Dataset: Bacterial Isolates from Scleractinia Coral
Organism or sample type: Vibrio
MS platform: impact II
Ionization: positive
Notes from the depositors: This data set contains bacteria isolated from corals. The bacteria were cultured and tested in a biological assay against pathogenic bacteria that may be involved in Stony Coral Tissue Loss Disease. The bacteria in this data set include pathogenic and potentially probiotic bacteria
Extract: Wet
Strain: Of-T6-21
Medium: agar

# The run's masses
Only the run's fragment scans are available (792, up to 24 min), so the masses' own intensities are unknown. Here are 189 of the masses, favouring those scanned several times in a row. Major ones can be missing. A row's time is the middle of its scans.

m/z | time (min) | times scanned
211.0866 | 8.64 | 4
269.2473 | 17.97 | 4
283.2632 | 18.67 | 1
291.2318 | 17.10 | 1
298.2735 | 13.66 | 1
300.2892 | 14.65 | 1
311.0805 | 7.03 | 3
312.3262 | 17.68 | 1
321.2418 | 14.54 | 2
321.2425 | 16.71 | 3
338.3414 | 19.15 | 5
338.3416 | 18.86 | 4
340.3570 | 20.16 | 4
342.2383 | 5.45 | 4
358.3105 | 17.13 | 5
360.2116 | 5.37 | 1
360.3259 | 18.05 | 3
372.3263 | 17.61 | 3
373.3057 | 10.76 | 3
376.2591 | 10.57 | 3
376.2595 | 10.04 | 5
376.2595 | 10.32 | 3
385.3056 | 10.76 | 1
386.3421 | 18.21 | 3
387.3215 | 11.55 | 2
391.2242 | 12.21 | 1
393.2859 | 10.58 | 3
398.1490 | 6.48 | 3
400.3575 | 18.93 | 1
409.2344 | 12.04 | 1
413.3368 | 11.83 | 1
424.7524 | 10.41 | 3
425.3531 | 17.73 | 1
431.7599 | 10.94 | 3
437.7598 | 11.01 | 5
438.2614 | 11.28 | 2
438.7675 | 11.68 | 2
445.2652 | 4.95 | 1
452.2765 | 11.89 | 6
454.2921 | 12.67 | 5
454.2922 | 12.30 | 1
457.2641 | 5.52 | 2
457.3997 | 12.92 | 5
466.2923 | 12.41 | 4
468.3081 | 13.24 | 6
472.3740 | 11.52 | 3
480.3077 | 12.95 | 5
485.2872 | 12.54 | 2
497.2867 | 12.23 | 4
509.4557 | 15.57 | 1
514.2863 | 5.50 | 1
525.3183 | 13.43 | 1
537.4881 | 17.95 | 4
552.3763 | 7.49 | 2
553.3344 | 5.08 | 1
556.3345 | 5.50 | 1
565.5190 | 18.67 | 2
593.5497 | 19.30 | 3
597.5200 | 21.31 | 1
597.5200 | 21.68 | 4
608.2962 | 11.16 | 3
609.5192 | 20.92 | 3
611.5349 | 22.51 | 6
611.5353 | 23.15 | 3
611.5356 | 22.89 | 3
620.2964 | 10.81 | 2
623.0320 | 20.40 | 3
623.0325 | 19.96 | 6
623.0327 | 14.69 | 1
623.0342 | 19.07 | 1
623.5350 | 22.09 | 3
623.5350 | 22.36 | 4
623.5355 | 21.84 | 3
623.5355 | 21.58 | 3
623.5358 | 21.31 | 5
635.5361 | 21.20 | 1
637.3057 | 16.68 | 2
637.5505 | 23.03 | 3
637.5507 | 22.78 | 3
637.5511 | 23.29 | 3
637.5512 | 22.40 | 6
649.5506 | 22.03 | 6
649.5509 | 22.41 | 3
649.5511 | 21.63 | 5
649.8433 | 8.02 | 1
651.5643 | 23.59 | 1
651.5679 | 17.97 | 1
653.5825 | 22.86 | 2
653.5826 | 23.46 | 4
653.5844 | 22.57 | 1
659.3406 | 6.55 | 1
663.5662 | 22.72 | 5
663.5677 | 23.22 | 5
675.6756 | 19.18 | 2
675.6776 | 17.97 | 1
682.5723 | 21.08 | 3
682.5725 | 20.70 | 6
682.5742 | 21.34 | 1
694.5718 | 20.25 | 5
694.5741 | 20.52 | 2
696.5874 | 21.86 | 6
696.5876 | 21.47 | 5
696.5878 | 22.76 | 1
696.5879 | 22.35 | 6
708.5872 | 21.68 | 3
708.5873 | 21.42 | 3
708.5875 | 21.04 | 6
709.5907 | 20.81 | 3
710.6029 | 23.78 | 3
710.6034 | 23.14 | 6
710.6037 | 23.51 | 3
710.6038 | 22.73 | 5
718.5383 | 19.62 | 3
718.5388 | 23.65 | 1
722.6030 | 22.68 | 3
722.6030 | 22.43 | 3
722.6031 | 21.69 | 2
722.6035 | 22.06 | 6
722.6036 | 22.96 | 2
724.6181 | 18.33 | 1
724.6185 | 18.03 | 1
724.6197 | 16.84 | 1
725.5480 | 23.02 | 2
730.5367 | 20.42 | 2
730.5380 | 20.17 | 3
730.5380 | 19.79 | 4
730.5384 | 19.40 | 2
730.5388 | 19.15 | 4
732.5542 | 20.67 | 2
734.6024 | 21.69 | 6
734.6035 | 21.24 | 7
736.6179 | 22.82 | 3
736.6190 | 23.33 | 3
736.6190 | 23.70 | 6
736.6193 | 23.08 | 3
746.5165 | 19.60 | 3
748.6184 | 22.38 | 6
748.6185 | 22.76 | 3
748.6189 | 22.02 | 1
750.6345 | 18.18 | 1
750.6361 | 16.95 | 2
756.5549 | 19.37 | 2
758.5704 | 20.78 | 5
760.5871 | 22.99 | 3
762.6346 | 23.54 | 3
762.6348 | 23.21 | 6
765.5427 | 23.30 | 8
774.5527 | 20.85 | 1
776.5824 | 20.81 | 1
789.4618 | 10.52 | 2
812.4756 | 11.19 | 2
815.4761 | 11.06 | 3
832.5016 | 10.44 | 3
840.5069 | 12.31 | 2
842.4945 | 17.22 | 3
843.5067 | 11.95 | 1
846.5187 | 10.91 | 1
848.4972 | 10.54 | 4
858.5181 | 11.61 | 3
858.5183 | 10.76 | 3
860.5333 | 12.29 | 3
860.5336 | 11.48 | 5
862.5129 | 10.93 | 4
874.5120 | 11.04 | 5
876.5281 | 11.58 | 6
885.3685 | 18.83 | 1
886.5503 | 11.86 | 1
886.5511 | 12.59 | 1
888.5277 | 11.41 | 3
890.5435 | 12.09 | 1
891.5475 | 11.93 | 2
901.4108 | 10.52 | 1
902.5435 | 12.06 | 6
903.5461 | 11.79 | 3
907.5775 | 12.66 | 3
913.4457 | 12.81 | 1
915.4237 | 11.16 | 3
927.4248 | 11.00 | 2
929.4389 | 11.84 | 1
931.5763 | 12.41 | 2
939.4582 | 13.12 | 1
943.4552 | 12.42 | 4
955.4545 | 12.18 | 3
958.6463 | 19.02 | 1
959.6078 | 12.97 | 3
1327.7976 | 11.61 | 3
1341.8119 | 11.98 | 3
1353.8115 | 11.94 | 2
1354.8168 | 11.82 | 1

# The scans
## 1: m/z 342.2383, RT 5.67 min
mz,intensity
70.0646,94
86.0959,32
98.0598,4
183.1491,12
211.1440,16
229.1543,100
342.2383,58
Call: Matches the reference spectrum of diprotin A. Formula C17H31N3O4, ion [M+H]+, structure CCC(C)C(N)C(=O)N1CCCC1C(=O)NC(C(=O)O)C(C)CC. Regioisomers cannot be ruled out by MS2. Class: Organic acids and derivatives > Carboxylic acids and derivatives.
Peak assignments: 70.0646: C4H8N+ | 86.0959: C5H12N+ | 98.0598: C5H8NO+ | 183.1491: C10H19N2O+ (C7H13NO3 lost) | 211.1440: C11H19N2O2+ (C6H13NO2 lost) | 229.1543: C11H21N2O3+ (C6H11NO lost) | 342.2383: C17H32N3O4+ (precursor)

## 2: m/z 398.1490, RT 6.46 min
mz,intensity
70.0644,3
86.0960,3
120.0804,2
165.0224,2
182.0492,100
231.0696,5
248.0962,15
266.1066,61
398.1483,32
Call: [M+H]+ of C16H23N5O5S; best candidate, uncertain: 2-Methylthioribosyl-trans-zeatin, CSc1nc(NCC=C(C)CO)c2ncn(C3OC(CO)C(O)C3O)c2n1. Estimated probability 0.70.
Chance of each structure for C16H23N5O5S [M+H]+: 2-Methylthioribosyl-trans-zeatin, CSc1nc(NCC=C(C)CO)c2ncn(C3OC(CO)C(O)C3O)c2n1 (70%) | something else (30%)
Peak assignments: 182.0492: C6H8N5S+ | 231.0696: C11H11N4S+ (C5H13NO5 lost) | 248.0962: C11H14N5S+ (C5H10O5 lost) | 266.1066: C11H16N5OS+ (C5H8O4 lost) | 398.1483: C16H24N5O5S+ (precursor)

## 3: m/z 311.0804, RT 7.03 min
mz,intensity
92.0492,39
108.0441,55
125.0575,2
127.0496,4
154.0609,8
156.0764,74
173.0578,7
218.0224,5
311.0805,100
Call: [M+H]+, C12H14N4O4S, COc1cc(NS(=O)(=O)c2ccc(N)cc2)nc(OC)n1, Sulfadimethoxine [level 2]. (Benzene and substituted derivatives).
Peak assignments: 92.0492: C6H6N+ | 108.0441: C6H6NO+ | 127.0496: C5H7N2O2+ (C7H8N2O2S lost) | 154.0609: C6H8N3O2+ (C6H7NO2S lost) | 156.0764: C6H10N3O2+ (C6H5NO2S lost) | 218.0224: C6H8N3O4S+ (C6H7N lost) | 311.0805: C12H15N4O4S+ (precursor)

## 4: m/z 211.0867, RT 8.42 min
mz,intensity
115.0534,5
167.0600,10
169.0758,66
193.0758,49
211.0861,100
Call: [M+H]+ of C13H10N2O, probably 1-acetyl beta carboline, CC(=O)c1nccc2c1[nH]c1ccccc12. Estimated probability 0.74.
Chance of each structure for C13H10N2O [M+H]+: 1-acetyl beta carboline, CC(=O)c1nccc2c1[nH]c1ccccc12 (74%) | 1-(3H-benzo[e]benzimidazol-2-yl)ethanone, CC(=O)c1nc2c(ccc3ccccc32)[nH]1 (5%) | something else (21%)
Peak assignments: 115.0534: C9H7+ (C4H4N2O lost) | 167.0600: C11H7N2+ (C2H4O lost) | 169.0758: C11H9N2+ (C2H2O lost) | 193.0758: C13H9N2+ (H2O lost) | 211.0861: C13H11N2O+ (precursor)

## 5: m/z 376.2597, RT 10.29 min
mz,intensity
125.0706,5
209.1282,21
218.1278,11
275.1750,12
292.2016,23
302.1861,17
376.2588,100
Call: [M+H]+ of C21H33N3O3; best candidate, uncertain: CC(C)(C)C(=O)Nc1cc(NC(=O)C(C)(C)C)cc(NC(=O)C(C)(C)C)c1. Estimated probability 0.68. Likely class: Benzene and substituted derivatives.
Chance of each structure for C21H33N3O3 [M+H]+: CC(C)(C)C(=O)Nc1cc(NC(=O)C(C)(C)C)cc(NC(=O)C(C)(C)C)c1 (68%) | something else (32%)
Peak assignments: 125.0706: C6H9N2O+ | 209.1282: C11H17N2O2+ (C10H17NO lost) | 218.1278: C12H16N3O+ (C9H18O2 lost) | 275.1750: C16H23N2O2+ (C5H11NO lost) | 292.2016: C16H26N3O2+ (C5H8O lost) | 302.1861: C17H24N3O2+ (C4H10O lost) | 376.2588: C21H34N3O3+ (precursor)

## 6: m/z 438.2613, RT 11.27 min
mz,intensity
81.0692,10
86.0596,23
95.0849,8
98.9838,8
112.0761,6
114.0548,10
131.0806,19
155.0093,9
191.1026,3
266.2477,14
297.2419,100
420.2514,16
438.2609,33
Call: Fragments are those of a lysophosphatidylethanolamine. Mass fits LPE 15:1, C20H40NO7P, as [M+H]+.
Peak assignments: 81.0692: C6H9+ | 86.0596: C4H8NO+ | 95.0849: C7H11+ | 98.9838: H4O4P+ | 112.0761: C6H10NO+ | 114.0548: C5H8NO2+ | 155.0093: C3H8O5P+ | 266.2477: C17H32NO+ (C3H9O6P lost) | 297.2419: C18H33O3+ (C2H8NO4P lost) | 420.2514: C20H39NO6P+ (H2O lost) | 438.2609: C20H41NO7P+ (precursor)

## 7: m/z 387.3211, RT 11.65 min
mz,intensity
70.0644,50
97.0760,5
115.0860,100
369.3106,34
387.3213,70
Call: [M+H]+ of C21H42N2O4; a weak lead is 3-hydroxyhexadecanoyl ornithine, CCCCCCCCCCCCCC(O)CC(=O)NC(CCCN)C(=O)O or something close to it. Estimated probability 0.55. Likely class: Carboxylic acids and derivatives.
Peak assignments: 70.0644: C4H8N+ | 97.0760: C5H9N2+ | 115.0860: C5H11N2O+ | 369.3106: C21H41N2O3+ (H2O lost) | 387.3213: C21H43N2O4+ (precursor)

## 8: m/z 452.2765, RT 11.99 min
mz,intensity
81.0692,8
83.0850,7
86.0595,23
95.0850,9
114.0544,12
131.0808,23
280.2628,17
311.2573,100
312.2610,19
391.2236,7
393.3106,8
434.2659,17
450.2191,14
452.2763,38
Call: Level 3: LPE 16:1 | C21H42NO7P | [M+H]+.
Peak assignments: 81.0692: C6H9+ | 83.0850: C6H11+ | 86.0595: C4H8NO+ | 95.0850: C7H11+ | 114.0544: C5H8NO2+ | 280.2628: C18H34NO+ (C3H9O6P lost) | 311.2573: C19H35O3+ (C2H8NO4P lost) | 391.2236: C19H36O6P+ (C2H7NO lost) | 434.2659: C21H41NO6P+ (H2O lost) | 452.2763: C21H43NO7P+ (precursor)

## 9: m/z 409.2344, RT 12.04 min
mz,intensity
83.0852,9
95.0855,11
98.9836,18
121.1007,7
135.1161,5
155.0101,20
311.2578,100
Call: Tentatively the lipid LPA 16:1 (C19H37O7P, [M+H]+). Estimated probability 0.54.
Peak assignments: 83.0852: C6H11+ | 95.0855: C7H11+ | 98.9836: H4O4P+ | 121.1007: C9H13+ | 135.1161: C10H15+ | 155.0101: C3H8O5P+ | 311.2578: C19H35O3+ (H3PO4 lost)

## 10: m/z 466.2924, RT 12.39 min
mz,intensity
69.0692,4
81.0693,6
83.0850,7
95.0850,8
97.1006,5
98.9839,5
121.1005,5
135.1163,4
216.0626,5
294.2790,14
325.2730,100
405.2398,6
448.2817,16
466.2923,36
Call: Fragments are those of a lysophosphatidylethanolamine. Mass fits LPE 17:1, C22H44NO7P, as [M+H]+.
Peak assignments: 81.0693: C6H9+ | 83.0850: C6H11+ | 95.0850: C7H11+ | 97.1006: C7H13+ | 98.9839: H4O4P+ | 121.1005: C9H13+ | 216.0626: C5H15NO6P+ | 294.2790: C19H36NO+ (C3H9O6P lost) | 325.2730: C20H37O3+ (C2H8NO4P lost) | 405.2398: C20H38O6P+ (C2H7NO lost) | 448.2817: C22H43NO6P+ (H2O lost) | 466.2923: C22H45NO7P+ (precursor)

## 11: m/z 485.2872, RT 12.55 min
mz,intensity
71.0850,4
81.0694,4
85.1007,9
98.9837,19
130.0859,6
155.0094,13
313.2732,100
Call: Tentatively the lipid LPG 16:0 (C22H45O9P, [M+H]+). Estimated probability 0.69.
Peak assignments: 85.1007: C6H13+ | 98.9837: H4O4P+ | 155.0094: C3H8O5P+ | 313.2732: C19H37O3+ (C3H9O6P lost)

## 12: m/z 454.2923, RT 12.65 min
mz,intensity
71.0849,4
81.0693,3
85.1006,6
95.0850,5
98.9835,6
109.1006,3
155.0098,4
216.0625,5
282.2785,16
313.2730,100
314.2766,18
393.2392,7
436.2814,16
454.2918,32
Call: LPE 16:0, C21H44NO7P, [M+H]+; lysophosphatidylethanolamine by its class-specific fragments.
Peak assignments: 85.1006: C6H13+ | 95.0850: C7H11+ | 98.9835: H4O4P+ | 216.0625: C5H15NO6P+ | 282.2785: C18H36NO+ (C3H9O6P lost) | 313.2730: C19H37O3+ (C2H8NO4P lost) | 393.2392: C19H38O6P+ (C2H7NO lost) | 436.2814: C21H43NO6P+ (H2O lost) | 454.2918: C21H45NO7P+ (precursor)

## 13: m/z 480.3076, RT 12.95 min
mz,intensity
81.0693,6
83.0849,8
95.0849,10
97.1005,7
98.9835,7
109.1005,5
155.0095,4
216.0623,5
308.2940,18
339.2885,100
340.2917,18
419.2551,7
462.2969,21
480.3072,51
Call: Level 3: LPE 18:1 | C23H46NO7P | [M+H]+.
Peak assignments: 81.0693: C6H9+ | 83.0849: C6H11+ | 95.0849: C7H11+ | 97.1005: C7H13+ | 98.9835: H4O4P+ | 109.1005: C8H13+ | 155.0095: C3H8O5P+ | 216.0623: C5H15NO6P+ | 308.2940: C20H38NO+ (C3H9O6P lost) | 339.2885: C21H39O3+ (C2H8NO4P lost) | 419.2551: C21H40O6P+ (C2H7NO lost) | 462.2969: C23H45NO6P+ (H2O lost) | 480.3072: C23H47NO7P+ (precursor)

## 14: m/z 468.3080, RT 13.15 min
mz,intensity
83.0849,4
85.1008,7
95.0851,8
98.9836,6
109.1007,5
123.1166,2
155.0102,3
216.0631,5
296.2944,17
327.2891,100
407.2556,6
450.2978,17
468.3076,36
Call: Level 3: LPE 17:0 | C22H46NO7P | [M+H]+. Branching and the place of the chain on the backbone are not determined.
Peak assignments: 85.1008: C6H13+ | 95.0851: C7H11+ | 98.9836: H4O4P+ | 109.1007: C8H13+ | 216.0631: C5H15NO6P+ | 296.2944: C19H38NO+ (C3H9O6P lost) | 327.2891: C20H39O3+ (C2H8NO4P lost) | 407.2556: C20H40O6P+ (C2H7NO lost) | 450.2978: C22H45NO6P+ (H2O lost) | 468.3076: C22H47NO7P+ (precursor)

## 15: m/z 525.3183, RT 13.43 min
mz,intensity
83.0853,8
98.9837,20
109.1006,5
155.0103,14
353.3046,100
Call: Tentatively the lipid LPG 19:1 (C25H49O9P, [M+H]+). Estimated probability 0.62.
Peak assignments: 83.0853: C6H11+ | 98.9837: H4O4P+ | 109.1006: C8H13+ | 155.0103: C3H8O5P+ | 353.3046: C22H41O3+ (C3H9O6P lost)

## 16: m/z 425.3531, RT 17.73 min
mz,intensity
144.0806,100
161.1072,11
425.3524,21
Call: Tentatively the lipid FA 18:1 amide of tryptamine (C28H44N2O, [M+H]+). Estimated probability 0.53.
Peak assignments: 144.0806: C10H10N+ | 161.1072: C10H13N2+ | 425.3524: C28H45N2O+ (precursor)

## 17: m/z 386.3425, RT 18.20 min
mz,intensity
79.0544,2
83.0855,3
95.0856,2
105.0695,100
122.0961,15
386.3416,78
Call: C26H43NO, seen as [M+H]+: FA 18:1 amide of phenethylamine. The chain is known only by its carbons and double bonds. Belongs to N-acyl amide.
Peak assignments: 79.0544: C6H7+ | 83.0855: C6H11+ | 95.0856: C7H11+ | 105.0695: C8H9+ | 122.0961: C8H12N+ | 386.3416: C26H44NO+ (precursor)

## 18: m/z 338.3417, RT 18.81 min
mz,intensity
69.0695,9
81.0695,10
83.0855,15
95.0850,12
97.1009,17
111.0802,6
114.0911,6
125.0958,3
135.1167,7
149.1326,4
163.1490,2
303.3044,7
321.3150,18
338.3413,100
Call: C22H43NO, [M+H]+: FA 22:1 amide or an isomer (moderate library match). Belongs to fatty acid amide.
Peak assignments: 69.0695: C5H9+ | 81.0695: C6H9+ | 83.0855: C6H11+ | 95.0850: C7H11+ | 97.1009: C7H13+ | 114.0911: C6H12NO+ | 135.1167: C10H15+ | 149.1326: C11H17+ | 303.3044: C22H39+ (H2O + NH3 lost) | 321.3150: C22H41O+ (NH3 lost) | 338.3413: C22H44NO+ (precursor)

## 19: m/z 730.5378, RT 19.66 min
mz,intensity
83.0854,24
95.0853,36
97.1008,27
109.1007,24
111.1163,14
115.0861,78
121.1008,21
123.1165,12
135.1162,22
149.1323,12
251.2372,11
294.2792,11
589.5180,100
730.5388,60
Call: phosphatidylethanolamine; PE 35:2; C40H76NO8P; [M+H]+. Only the total of carbons and double bonds is known.
Peak assignments: 83.0854: C6H11+ | 95.0853: C7H11+ | 97.1008: C7H13+ | 109.1007: C8H13+ | 111.1163: C8H15+ | 121.1008: C9H13+ | 123.1165: C9H15+ | 135.1162: C10H15+ | 149.1323: C11H17+ | 251.2372: C17H31O+ | 294.2792: C19H36NO+ | 589.5180: C38H69O4+ (C2H8NO4P lost) | 730.5388: C40H77NO8P+ (precursor)

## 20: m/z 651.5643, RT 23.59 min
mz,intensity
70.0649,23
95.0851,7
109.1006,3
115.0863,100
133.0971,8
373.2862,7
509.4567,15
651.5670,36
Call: [M+H]+ of C39H74N2O5; a weak lead is CCCCCCCCC=CCCCCCCCCCCCC(=O)OC(CCCCC)CCCCCC(=O)NC(CCCN)C(=O)O or something close to it. Estimated probability 0.52. Likely class: Carboxylic acids and derivatives.
Peak assignments: 70.0649: C4H8N+ | 95.0851: C7H11+ | 115.0863: C5H11N2O+ | 133.0971: C5H13N2O2+ | 509.4567: C32H61O4+ (C7H14N2O lost) | 651.5670: C39H75N2O5+ (precursor)

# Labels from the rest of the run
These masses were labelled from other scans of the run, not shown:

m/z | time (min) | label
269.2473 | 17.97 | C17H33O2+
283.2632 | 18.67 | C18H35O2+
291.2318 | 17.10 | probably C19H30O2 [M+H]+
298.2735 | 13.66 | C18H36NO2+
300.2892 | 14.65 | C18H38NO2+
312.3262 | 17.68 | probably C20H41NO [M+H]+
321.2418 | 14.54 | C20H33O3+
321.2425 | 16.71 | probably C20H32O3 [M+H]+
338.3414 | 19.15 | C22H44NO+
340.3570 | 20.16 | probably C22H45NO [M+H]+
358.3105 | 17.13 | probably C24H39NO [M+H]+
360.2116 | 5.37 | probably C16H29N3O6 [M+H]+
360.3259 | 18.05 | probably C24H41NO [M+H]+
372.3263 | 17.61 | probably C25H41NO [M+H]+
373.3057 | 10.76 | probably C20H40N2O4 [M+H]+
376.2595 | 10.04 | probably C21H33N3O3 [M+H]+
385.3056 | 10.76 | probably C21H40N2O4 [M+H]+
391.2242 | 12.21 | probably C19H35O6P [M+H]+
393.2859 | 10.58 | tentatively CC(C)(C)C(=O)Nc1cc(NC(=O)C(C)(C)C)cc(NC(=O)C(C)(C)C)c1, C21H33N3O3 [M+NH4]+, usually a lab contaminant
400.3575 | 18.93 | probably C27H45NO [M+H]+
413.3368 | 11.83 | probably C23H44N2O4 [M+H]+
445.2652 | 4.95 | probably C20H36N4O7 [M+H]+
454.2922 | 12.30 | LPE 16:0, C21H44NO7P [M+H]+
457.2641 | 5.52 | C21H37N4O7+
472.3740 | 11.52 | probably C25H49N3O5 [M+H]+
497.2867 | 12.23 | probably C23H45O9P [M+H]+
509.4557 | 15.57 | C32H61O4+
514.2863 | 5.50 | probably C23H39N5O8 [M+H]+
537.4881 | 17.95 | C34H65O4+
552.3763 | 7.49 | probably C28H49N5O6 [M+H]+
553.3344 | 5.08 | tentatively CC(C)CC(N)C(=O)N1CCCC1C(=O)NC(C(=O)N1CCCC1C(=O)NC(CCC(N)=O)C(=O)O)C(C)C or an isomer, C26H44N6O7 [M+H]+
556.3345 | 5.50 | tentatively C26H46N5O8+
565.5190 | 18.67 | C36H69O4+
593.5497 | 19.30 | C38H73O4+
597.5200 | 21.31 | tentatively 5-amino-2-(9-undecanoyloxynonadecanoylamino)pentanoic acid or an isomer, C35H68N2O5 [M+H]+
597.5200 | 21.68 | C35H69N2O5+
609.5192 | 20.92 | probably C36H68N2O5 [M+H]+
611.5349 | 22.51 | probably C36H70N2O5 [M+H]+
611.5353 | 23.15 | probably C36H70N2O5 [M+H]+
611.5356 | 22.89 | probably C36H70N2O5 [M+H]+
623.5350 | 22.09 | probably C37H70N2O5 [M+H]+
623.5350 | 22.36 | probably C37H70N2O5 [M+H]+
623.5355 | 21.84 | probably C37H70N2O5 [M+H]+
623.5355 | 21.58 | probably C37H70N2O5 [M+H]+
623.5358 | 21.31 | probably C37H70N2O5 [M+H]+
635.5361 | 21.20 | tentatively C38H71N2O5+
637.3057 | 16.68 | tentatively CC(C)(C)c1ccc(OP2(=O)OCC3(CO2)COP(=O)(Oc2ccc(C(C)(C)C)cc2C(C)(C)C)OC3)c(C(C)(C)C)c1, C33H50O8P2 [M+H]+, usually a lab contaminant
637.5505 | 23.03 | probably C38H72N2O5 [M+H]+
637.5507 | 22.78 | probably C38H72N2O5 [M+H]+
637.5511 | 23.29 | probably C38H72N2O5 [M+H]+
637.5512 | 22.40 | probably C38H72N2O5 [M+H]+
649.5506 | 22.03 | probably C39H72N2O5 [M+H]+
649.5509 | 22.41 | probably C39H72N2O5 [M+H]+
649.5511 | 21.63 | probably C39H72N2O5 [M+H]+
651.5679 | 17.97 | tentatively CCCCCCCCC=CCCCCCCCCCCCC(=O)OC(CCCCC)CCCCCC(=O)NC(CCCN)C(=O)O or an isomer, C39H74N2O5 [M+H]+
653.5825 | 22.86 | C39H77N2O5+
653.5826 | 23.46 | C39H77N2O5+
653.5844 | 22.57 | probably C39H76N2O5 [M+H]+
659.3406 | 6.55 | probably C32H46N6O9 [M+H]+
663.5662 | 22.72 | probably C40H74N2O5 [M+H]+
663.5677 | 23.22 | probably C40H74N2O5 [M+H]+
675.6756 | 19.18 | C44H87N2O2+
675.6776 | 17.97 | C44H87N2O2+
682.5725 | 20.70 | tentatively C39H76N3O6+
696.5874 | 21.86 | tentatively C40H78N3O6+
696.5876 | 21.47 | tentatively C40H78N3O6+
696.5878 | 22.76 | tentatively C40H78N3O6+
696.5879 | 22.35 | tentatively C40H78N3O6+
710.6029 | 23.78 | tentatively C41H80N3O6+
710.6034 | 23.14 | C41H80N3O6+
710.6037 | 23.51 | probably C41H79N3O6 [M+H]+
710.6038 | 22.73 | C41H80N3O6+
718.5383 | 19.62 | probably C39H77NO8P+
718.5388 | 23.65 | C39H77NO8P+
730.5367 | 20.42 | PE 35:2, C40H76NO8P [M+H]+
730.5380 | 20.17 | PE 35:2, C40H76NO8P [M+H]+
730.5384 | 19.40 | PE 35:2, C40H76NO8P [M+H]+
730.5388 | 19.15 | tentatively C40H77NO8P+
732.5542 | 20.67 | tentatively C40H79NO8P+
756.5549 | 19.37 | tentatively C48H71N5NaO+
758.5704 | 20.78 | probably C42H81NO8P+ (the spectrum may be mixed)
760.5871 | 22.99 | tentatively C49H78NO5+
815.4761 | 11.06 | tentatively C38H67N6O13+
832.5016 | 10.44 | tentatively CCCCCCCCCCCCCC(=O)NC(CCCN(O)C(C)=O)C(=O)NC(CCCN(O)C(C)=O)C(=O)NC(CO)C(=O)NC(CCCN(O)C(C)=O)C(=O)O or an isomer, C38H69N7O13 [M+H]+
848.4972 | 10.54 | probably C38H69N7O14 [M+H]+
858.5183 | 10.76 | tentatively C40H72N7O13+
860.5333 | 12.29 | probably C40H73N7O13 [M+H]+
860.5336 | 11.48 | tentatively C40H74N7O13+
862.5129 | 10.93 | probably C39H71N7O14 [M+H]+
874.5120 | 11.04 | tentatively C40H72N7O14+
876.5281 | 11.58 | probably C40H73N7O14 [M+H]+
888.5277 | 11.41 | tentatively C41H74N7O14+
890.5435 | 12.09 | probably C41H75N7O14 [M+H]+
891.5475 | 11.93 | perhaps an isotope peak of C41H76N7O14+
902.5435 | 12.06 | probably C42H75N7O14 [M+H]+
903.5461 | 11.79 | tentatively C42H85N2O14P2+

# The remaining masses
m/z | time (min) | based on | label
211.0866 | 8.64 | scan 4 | likely 1-acetyl beta carboline, C13H10N2O [M+H]+
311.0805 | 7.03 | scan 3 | putatively Sulfadimethoxine, C12H14N4O4S [M+H]+, often an added standard
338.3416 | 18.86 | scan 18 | tentatively FA 22:1 amide or an isomer, C22H43NO [M+H]+, usually a lab contaminant
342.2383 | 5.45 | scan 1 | putatively diprotin A or an isomer, C17H31N3O4 [M+H]+
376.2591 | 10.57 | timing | probably [M+H]+ of the molecule that gives 393.2859 (C21H33N3O3), usually a lab contaminant
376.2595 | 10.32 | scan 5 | tentatively CC(C)(C)C(=O)Nc1cc(NC(=O)C(C)(C)C)cc(NC(=O)C(C)(C)C)c1, C21H33N3O3 [M+H]+, usually a lab contaminant
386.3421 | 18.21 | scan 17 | putatively FA 18:1 amide of phenethylamine, C26H43NO [M+H]+
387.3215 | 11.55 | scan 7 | tentatively 3-hydroxyhexadecanoyl ornithine or an isomer, C21H42N2O4 [M+H]+
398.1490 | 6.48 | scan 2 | tentatively 2-Methylthioribosyl-trans-zeatin, C16H23N5O5S [M+H]+
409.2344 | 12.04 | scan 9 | tentatively LPA 16:1, C19H37O7P [M+H]+
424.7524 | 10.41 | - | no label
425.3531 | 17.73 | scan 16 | tentatively FA 18:1 amide of tryptamine, C28H44N2O [M+H]+
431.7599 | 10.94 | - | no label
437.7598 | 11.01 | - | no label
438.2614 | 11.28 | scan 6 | LPE 15:1, C20H40NO7P [M+H]+
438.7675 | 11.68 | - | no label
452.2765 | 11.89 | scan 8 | LPE 16:1, C21H42NO7P [M+H]+
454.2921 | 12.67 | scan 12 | LPE 16:0, C21H44NO7P [M+H]+
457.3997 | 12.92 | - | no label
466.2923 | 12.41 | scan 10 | LPE 17:1, C22H44NO7P [M+H]+
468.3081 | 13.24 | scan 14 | LPE 17:0, C22H46NO7P [M+H]+
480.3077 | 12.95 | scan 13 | LPE 18:1, C23H46NO7P [M+H]+
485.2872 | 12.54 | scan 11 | tentatively LPG 16:0, C22H45O9P [M+H]+
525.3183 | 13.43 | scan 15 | tentatively LPG 19:1, C25H49O9P [M+H]+
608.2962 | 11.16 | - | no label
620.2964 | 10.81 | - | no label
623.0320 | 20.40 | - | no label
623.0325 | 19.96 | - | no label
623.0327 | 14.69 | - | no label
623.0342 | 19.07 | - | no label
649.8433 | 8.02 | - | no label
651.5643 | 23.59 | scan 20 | tentatively CCCCCCCCC=CCCCCCCCCCCCC(=O)OC(CCCCC)CCCCCC(=O)NC(CCCN)C(=O)O or an isomer, C39H74N2O5 [M+H]+
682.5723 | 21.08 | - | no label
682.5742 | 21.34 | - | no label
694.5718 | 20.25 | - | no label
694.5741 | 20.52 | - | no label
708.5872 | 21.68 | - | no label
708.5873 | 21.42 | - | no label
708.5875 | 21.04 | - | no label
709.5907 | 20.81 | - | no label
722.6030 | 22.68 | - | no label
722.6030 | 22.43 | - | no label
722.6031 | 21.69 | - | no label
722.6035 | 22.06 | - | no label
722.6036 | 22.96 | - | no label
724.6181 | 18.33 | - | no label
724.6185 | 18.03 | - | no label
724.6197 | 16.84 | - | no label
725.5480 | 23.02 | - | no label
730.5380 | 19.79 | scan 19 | PE 35:2, C40H76NO8P [M+H]+
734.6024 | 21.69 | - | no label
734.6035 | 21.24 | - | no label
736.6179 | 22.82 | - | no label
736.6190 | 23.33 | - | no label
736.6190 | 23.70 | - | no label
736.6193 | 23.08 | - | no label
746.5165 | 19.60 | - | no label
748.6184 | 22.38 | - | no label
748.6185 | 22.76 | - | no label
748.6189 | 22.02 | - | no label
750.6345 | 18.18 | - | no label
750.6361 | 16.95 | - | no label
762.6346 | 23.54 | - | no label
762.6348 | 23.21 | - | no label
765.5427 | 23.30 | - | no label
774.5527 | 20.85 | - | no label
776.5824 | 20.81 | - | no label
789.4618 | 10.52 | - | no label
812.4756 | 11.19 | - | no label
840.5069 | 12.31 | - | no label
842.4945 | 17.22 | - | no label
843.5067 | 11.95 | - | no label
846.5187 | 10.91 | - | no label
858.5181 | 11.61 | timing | probably [M+H-H2O]+ of the molecule that gives 876.5281 (C40H73N7O14)
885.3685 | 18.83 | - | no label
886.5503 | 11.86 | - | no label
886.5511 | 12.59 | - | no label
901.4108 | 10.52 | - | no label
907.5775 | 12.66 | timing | probably [2M+H]+ of the molecule that gives 454.2921 (LPE 16:0)
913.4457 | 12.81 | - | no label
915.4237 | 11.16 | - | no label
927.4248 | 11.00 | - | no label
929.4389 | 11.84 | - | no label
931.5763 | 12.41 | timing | probably [2M+H]+ of the molecule that gives 466.2923 (LPE 17:1)
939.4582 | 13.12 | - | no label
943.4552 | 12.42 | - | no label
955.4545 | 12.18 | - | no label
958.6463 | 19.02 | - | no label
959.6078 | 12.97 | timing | probably [2M+H]+ of the molecule that gives 480.3077 (LPE 18:1)
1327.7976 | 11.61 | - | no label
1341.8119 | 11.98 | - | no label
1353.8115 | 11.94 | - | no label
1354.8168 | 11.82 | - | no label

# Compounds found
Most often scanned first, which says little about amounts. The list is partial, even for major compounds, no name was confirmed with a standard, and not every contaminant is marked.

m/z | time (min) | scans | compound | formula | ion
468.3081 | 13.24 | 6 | LPE 17:0 | C22H46NO7P | [M+H]+
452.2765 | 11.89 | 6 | LPE 16:1 | C21H42NO7P | [M+H]+
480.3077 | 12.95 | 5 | LPE 18:1 | C23H46NO7P | [M+H]+
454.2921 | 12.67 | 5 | LPE 16:0 | C21H44NO7P | [M+H]+
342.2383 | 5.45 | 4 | putatively diprotin A or an isomer | C17H31N3O4 | [M+H]+
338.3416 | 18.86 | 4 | tentatively FA 22:1 amide or an isomer, usually a lab contaminant | C22H43NO | [M+H]+
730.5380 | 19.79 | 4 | PE 35:2 | C40H76NO8P | [M+H]+
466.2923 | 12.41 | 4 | LPE 17:1 | C22H44NO7P | [M+H]+
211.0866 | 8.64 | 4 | likely 1-acetyl beta carboline | C13H10N2O | [M+H]+
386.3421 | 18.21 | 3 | putatively FA 18:1 amide of phenethylamine | C26H43NO | [M+H]+
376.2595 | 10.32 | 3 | tentatively CC(C)(C)C(=O)Nc1cc(NC(=O)C(C)(C)C)cc(NC(=O)C(C)(C)C)c1, usually a lab contaminant | C21H33N3O3 | [M+H]+
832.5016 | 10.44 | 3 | tentatively CCCCCCCCCCCCCC(=O)NC(CCCN(O)C(C)=O)C(=O)NC(CCCN(O)C(C)=O)C(=O)NC(CO)C(=O)NC(CCCN(O)C(C)=O)C(=O)O or an isomer | C38H69N7O13 | [M+H]+
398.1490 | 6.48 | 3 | tentatively 2-Methylthioribosyl-trans-zeatin | C16H23N5O5S | [M+H]+
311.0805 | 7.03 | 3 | putatively Sulfadimethoxine, often an added standard | C12H14N4O4S | [M+H]+
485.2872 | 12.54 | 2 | tentatively LPG 16:0 | C22H45O9P | [M+H]+
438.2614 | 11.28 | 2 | LPE 15:1 | C20H40NO7P | [M+H]+
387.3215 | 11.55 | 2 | tentatively 3-hydroxyhexadecanoyl ornithine or an isomer | C21H42N2O4 | [M+H]+
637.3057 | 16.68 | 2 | tentatively CC(C)(C)c1ccc(OP2(=O)OCC3(CO2)COP(=O)(Oc2ccc(C(C)(C)C)cc2C(C)(C)C)OC3)c(C(C)(C)C)c1, usually a lab contaminant | C33H50O8P2 | [M+H]+
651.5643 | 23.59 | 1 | tentatively CCCCCCCCC=CCCCCCCCCCCCC(=O)OC(CCCCC)CCCCCC(=O)NC(CCCN)C(=O)O or an isomer | C39H74N2O5 | [M+H]+
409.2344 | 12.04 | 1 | tentatively LPA 16:1 | C19H37O7P | [M+H]+
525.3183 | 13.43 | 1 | tentatively LPG 19:1 | C25H49O9P | [M+H]+
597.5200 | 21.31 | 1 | tentatively 5-amino-2-(9-undecanoyloxynonadecanoylamino)pentanoic acid or an isomer | C35H68N2O5 | [M+H]+
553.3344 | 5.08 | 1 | tentatively CC(C)CC(N)C(=O)N1CCCC1C(=O)NC(C(=O)N1CCCC1C(=O)NC(CCC(N)=O)C(=O)O)C(C)C or an isomer | C26H44N6O7 | [M+H]+
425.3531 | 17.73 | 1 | tentatively FA 18:1 amide of tryptamine | C28H44N2O | [M+H]+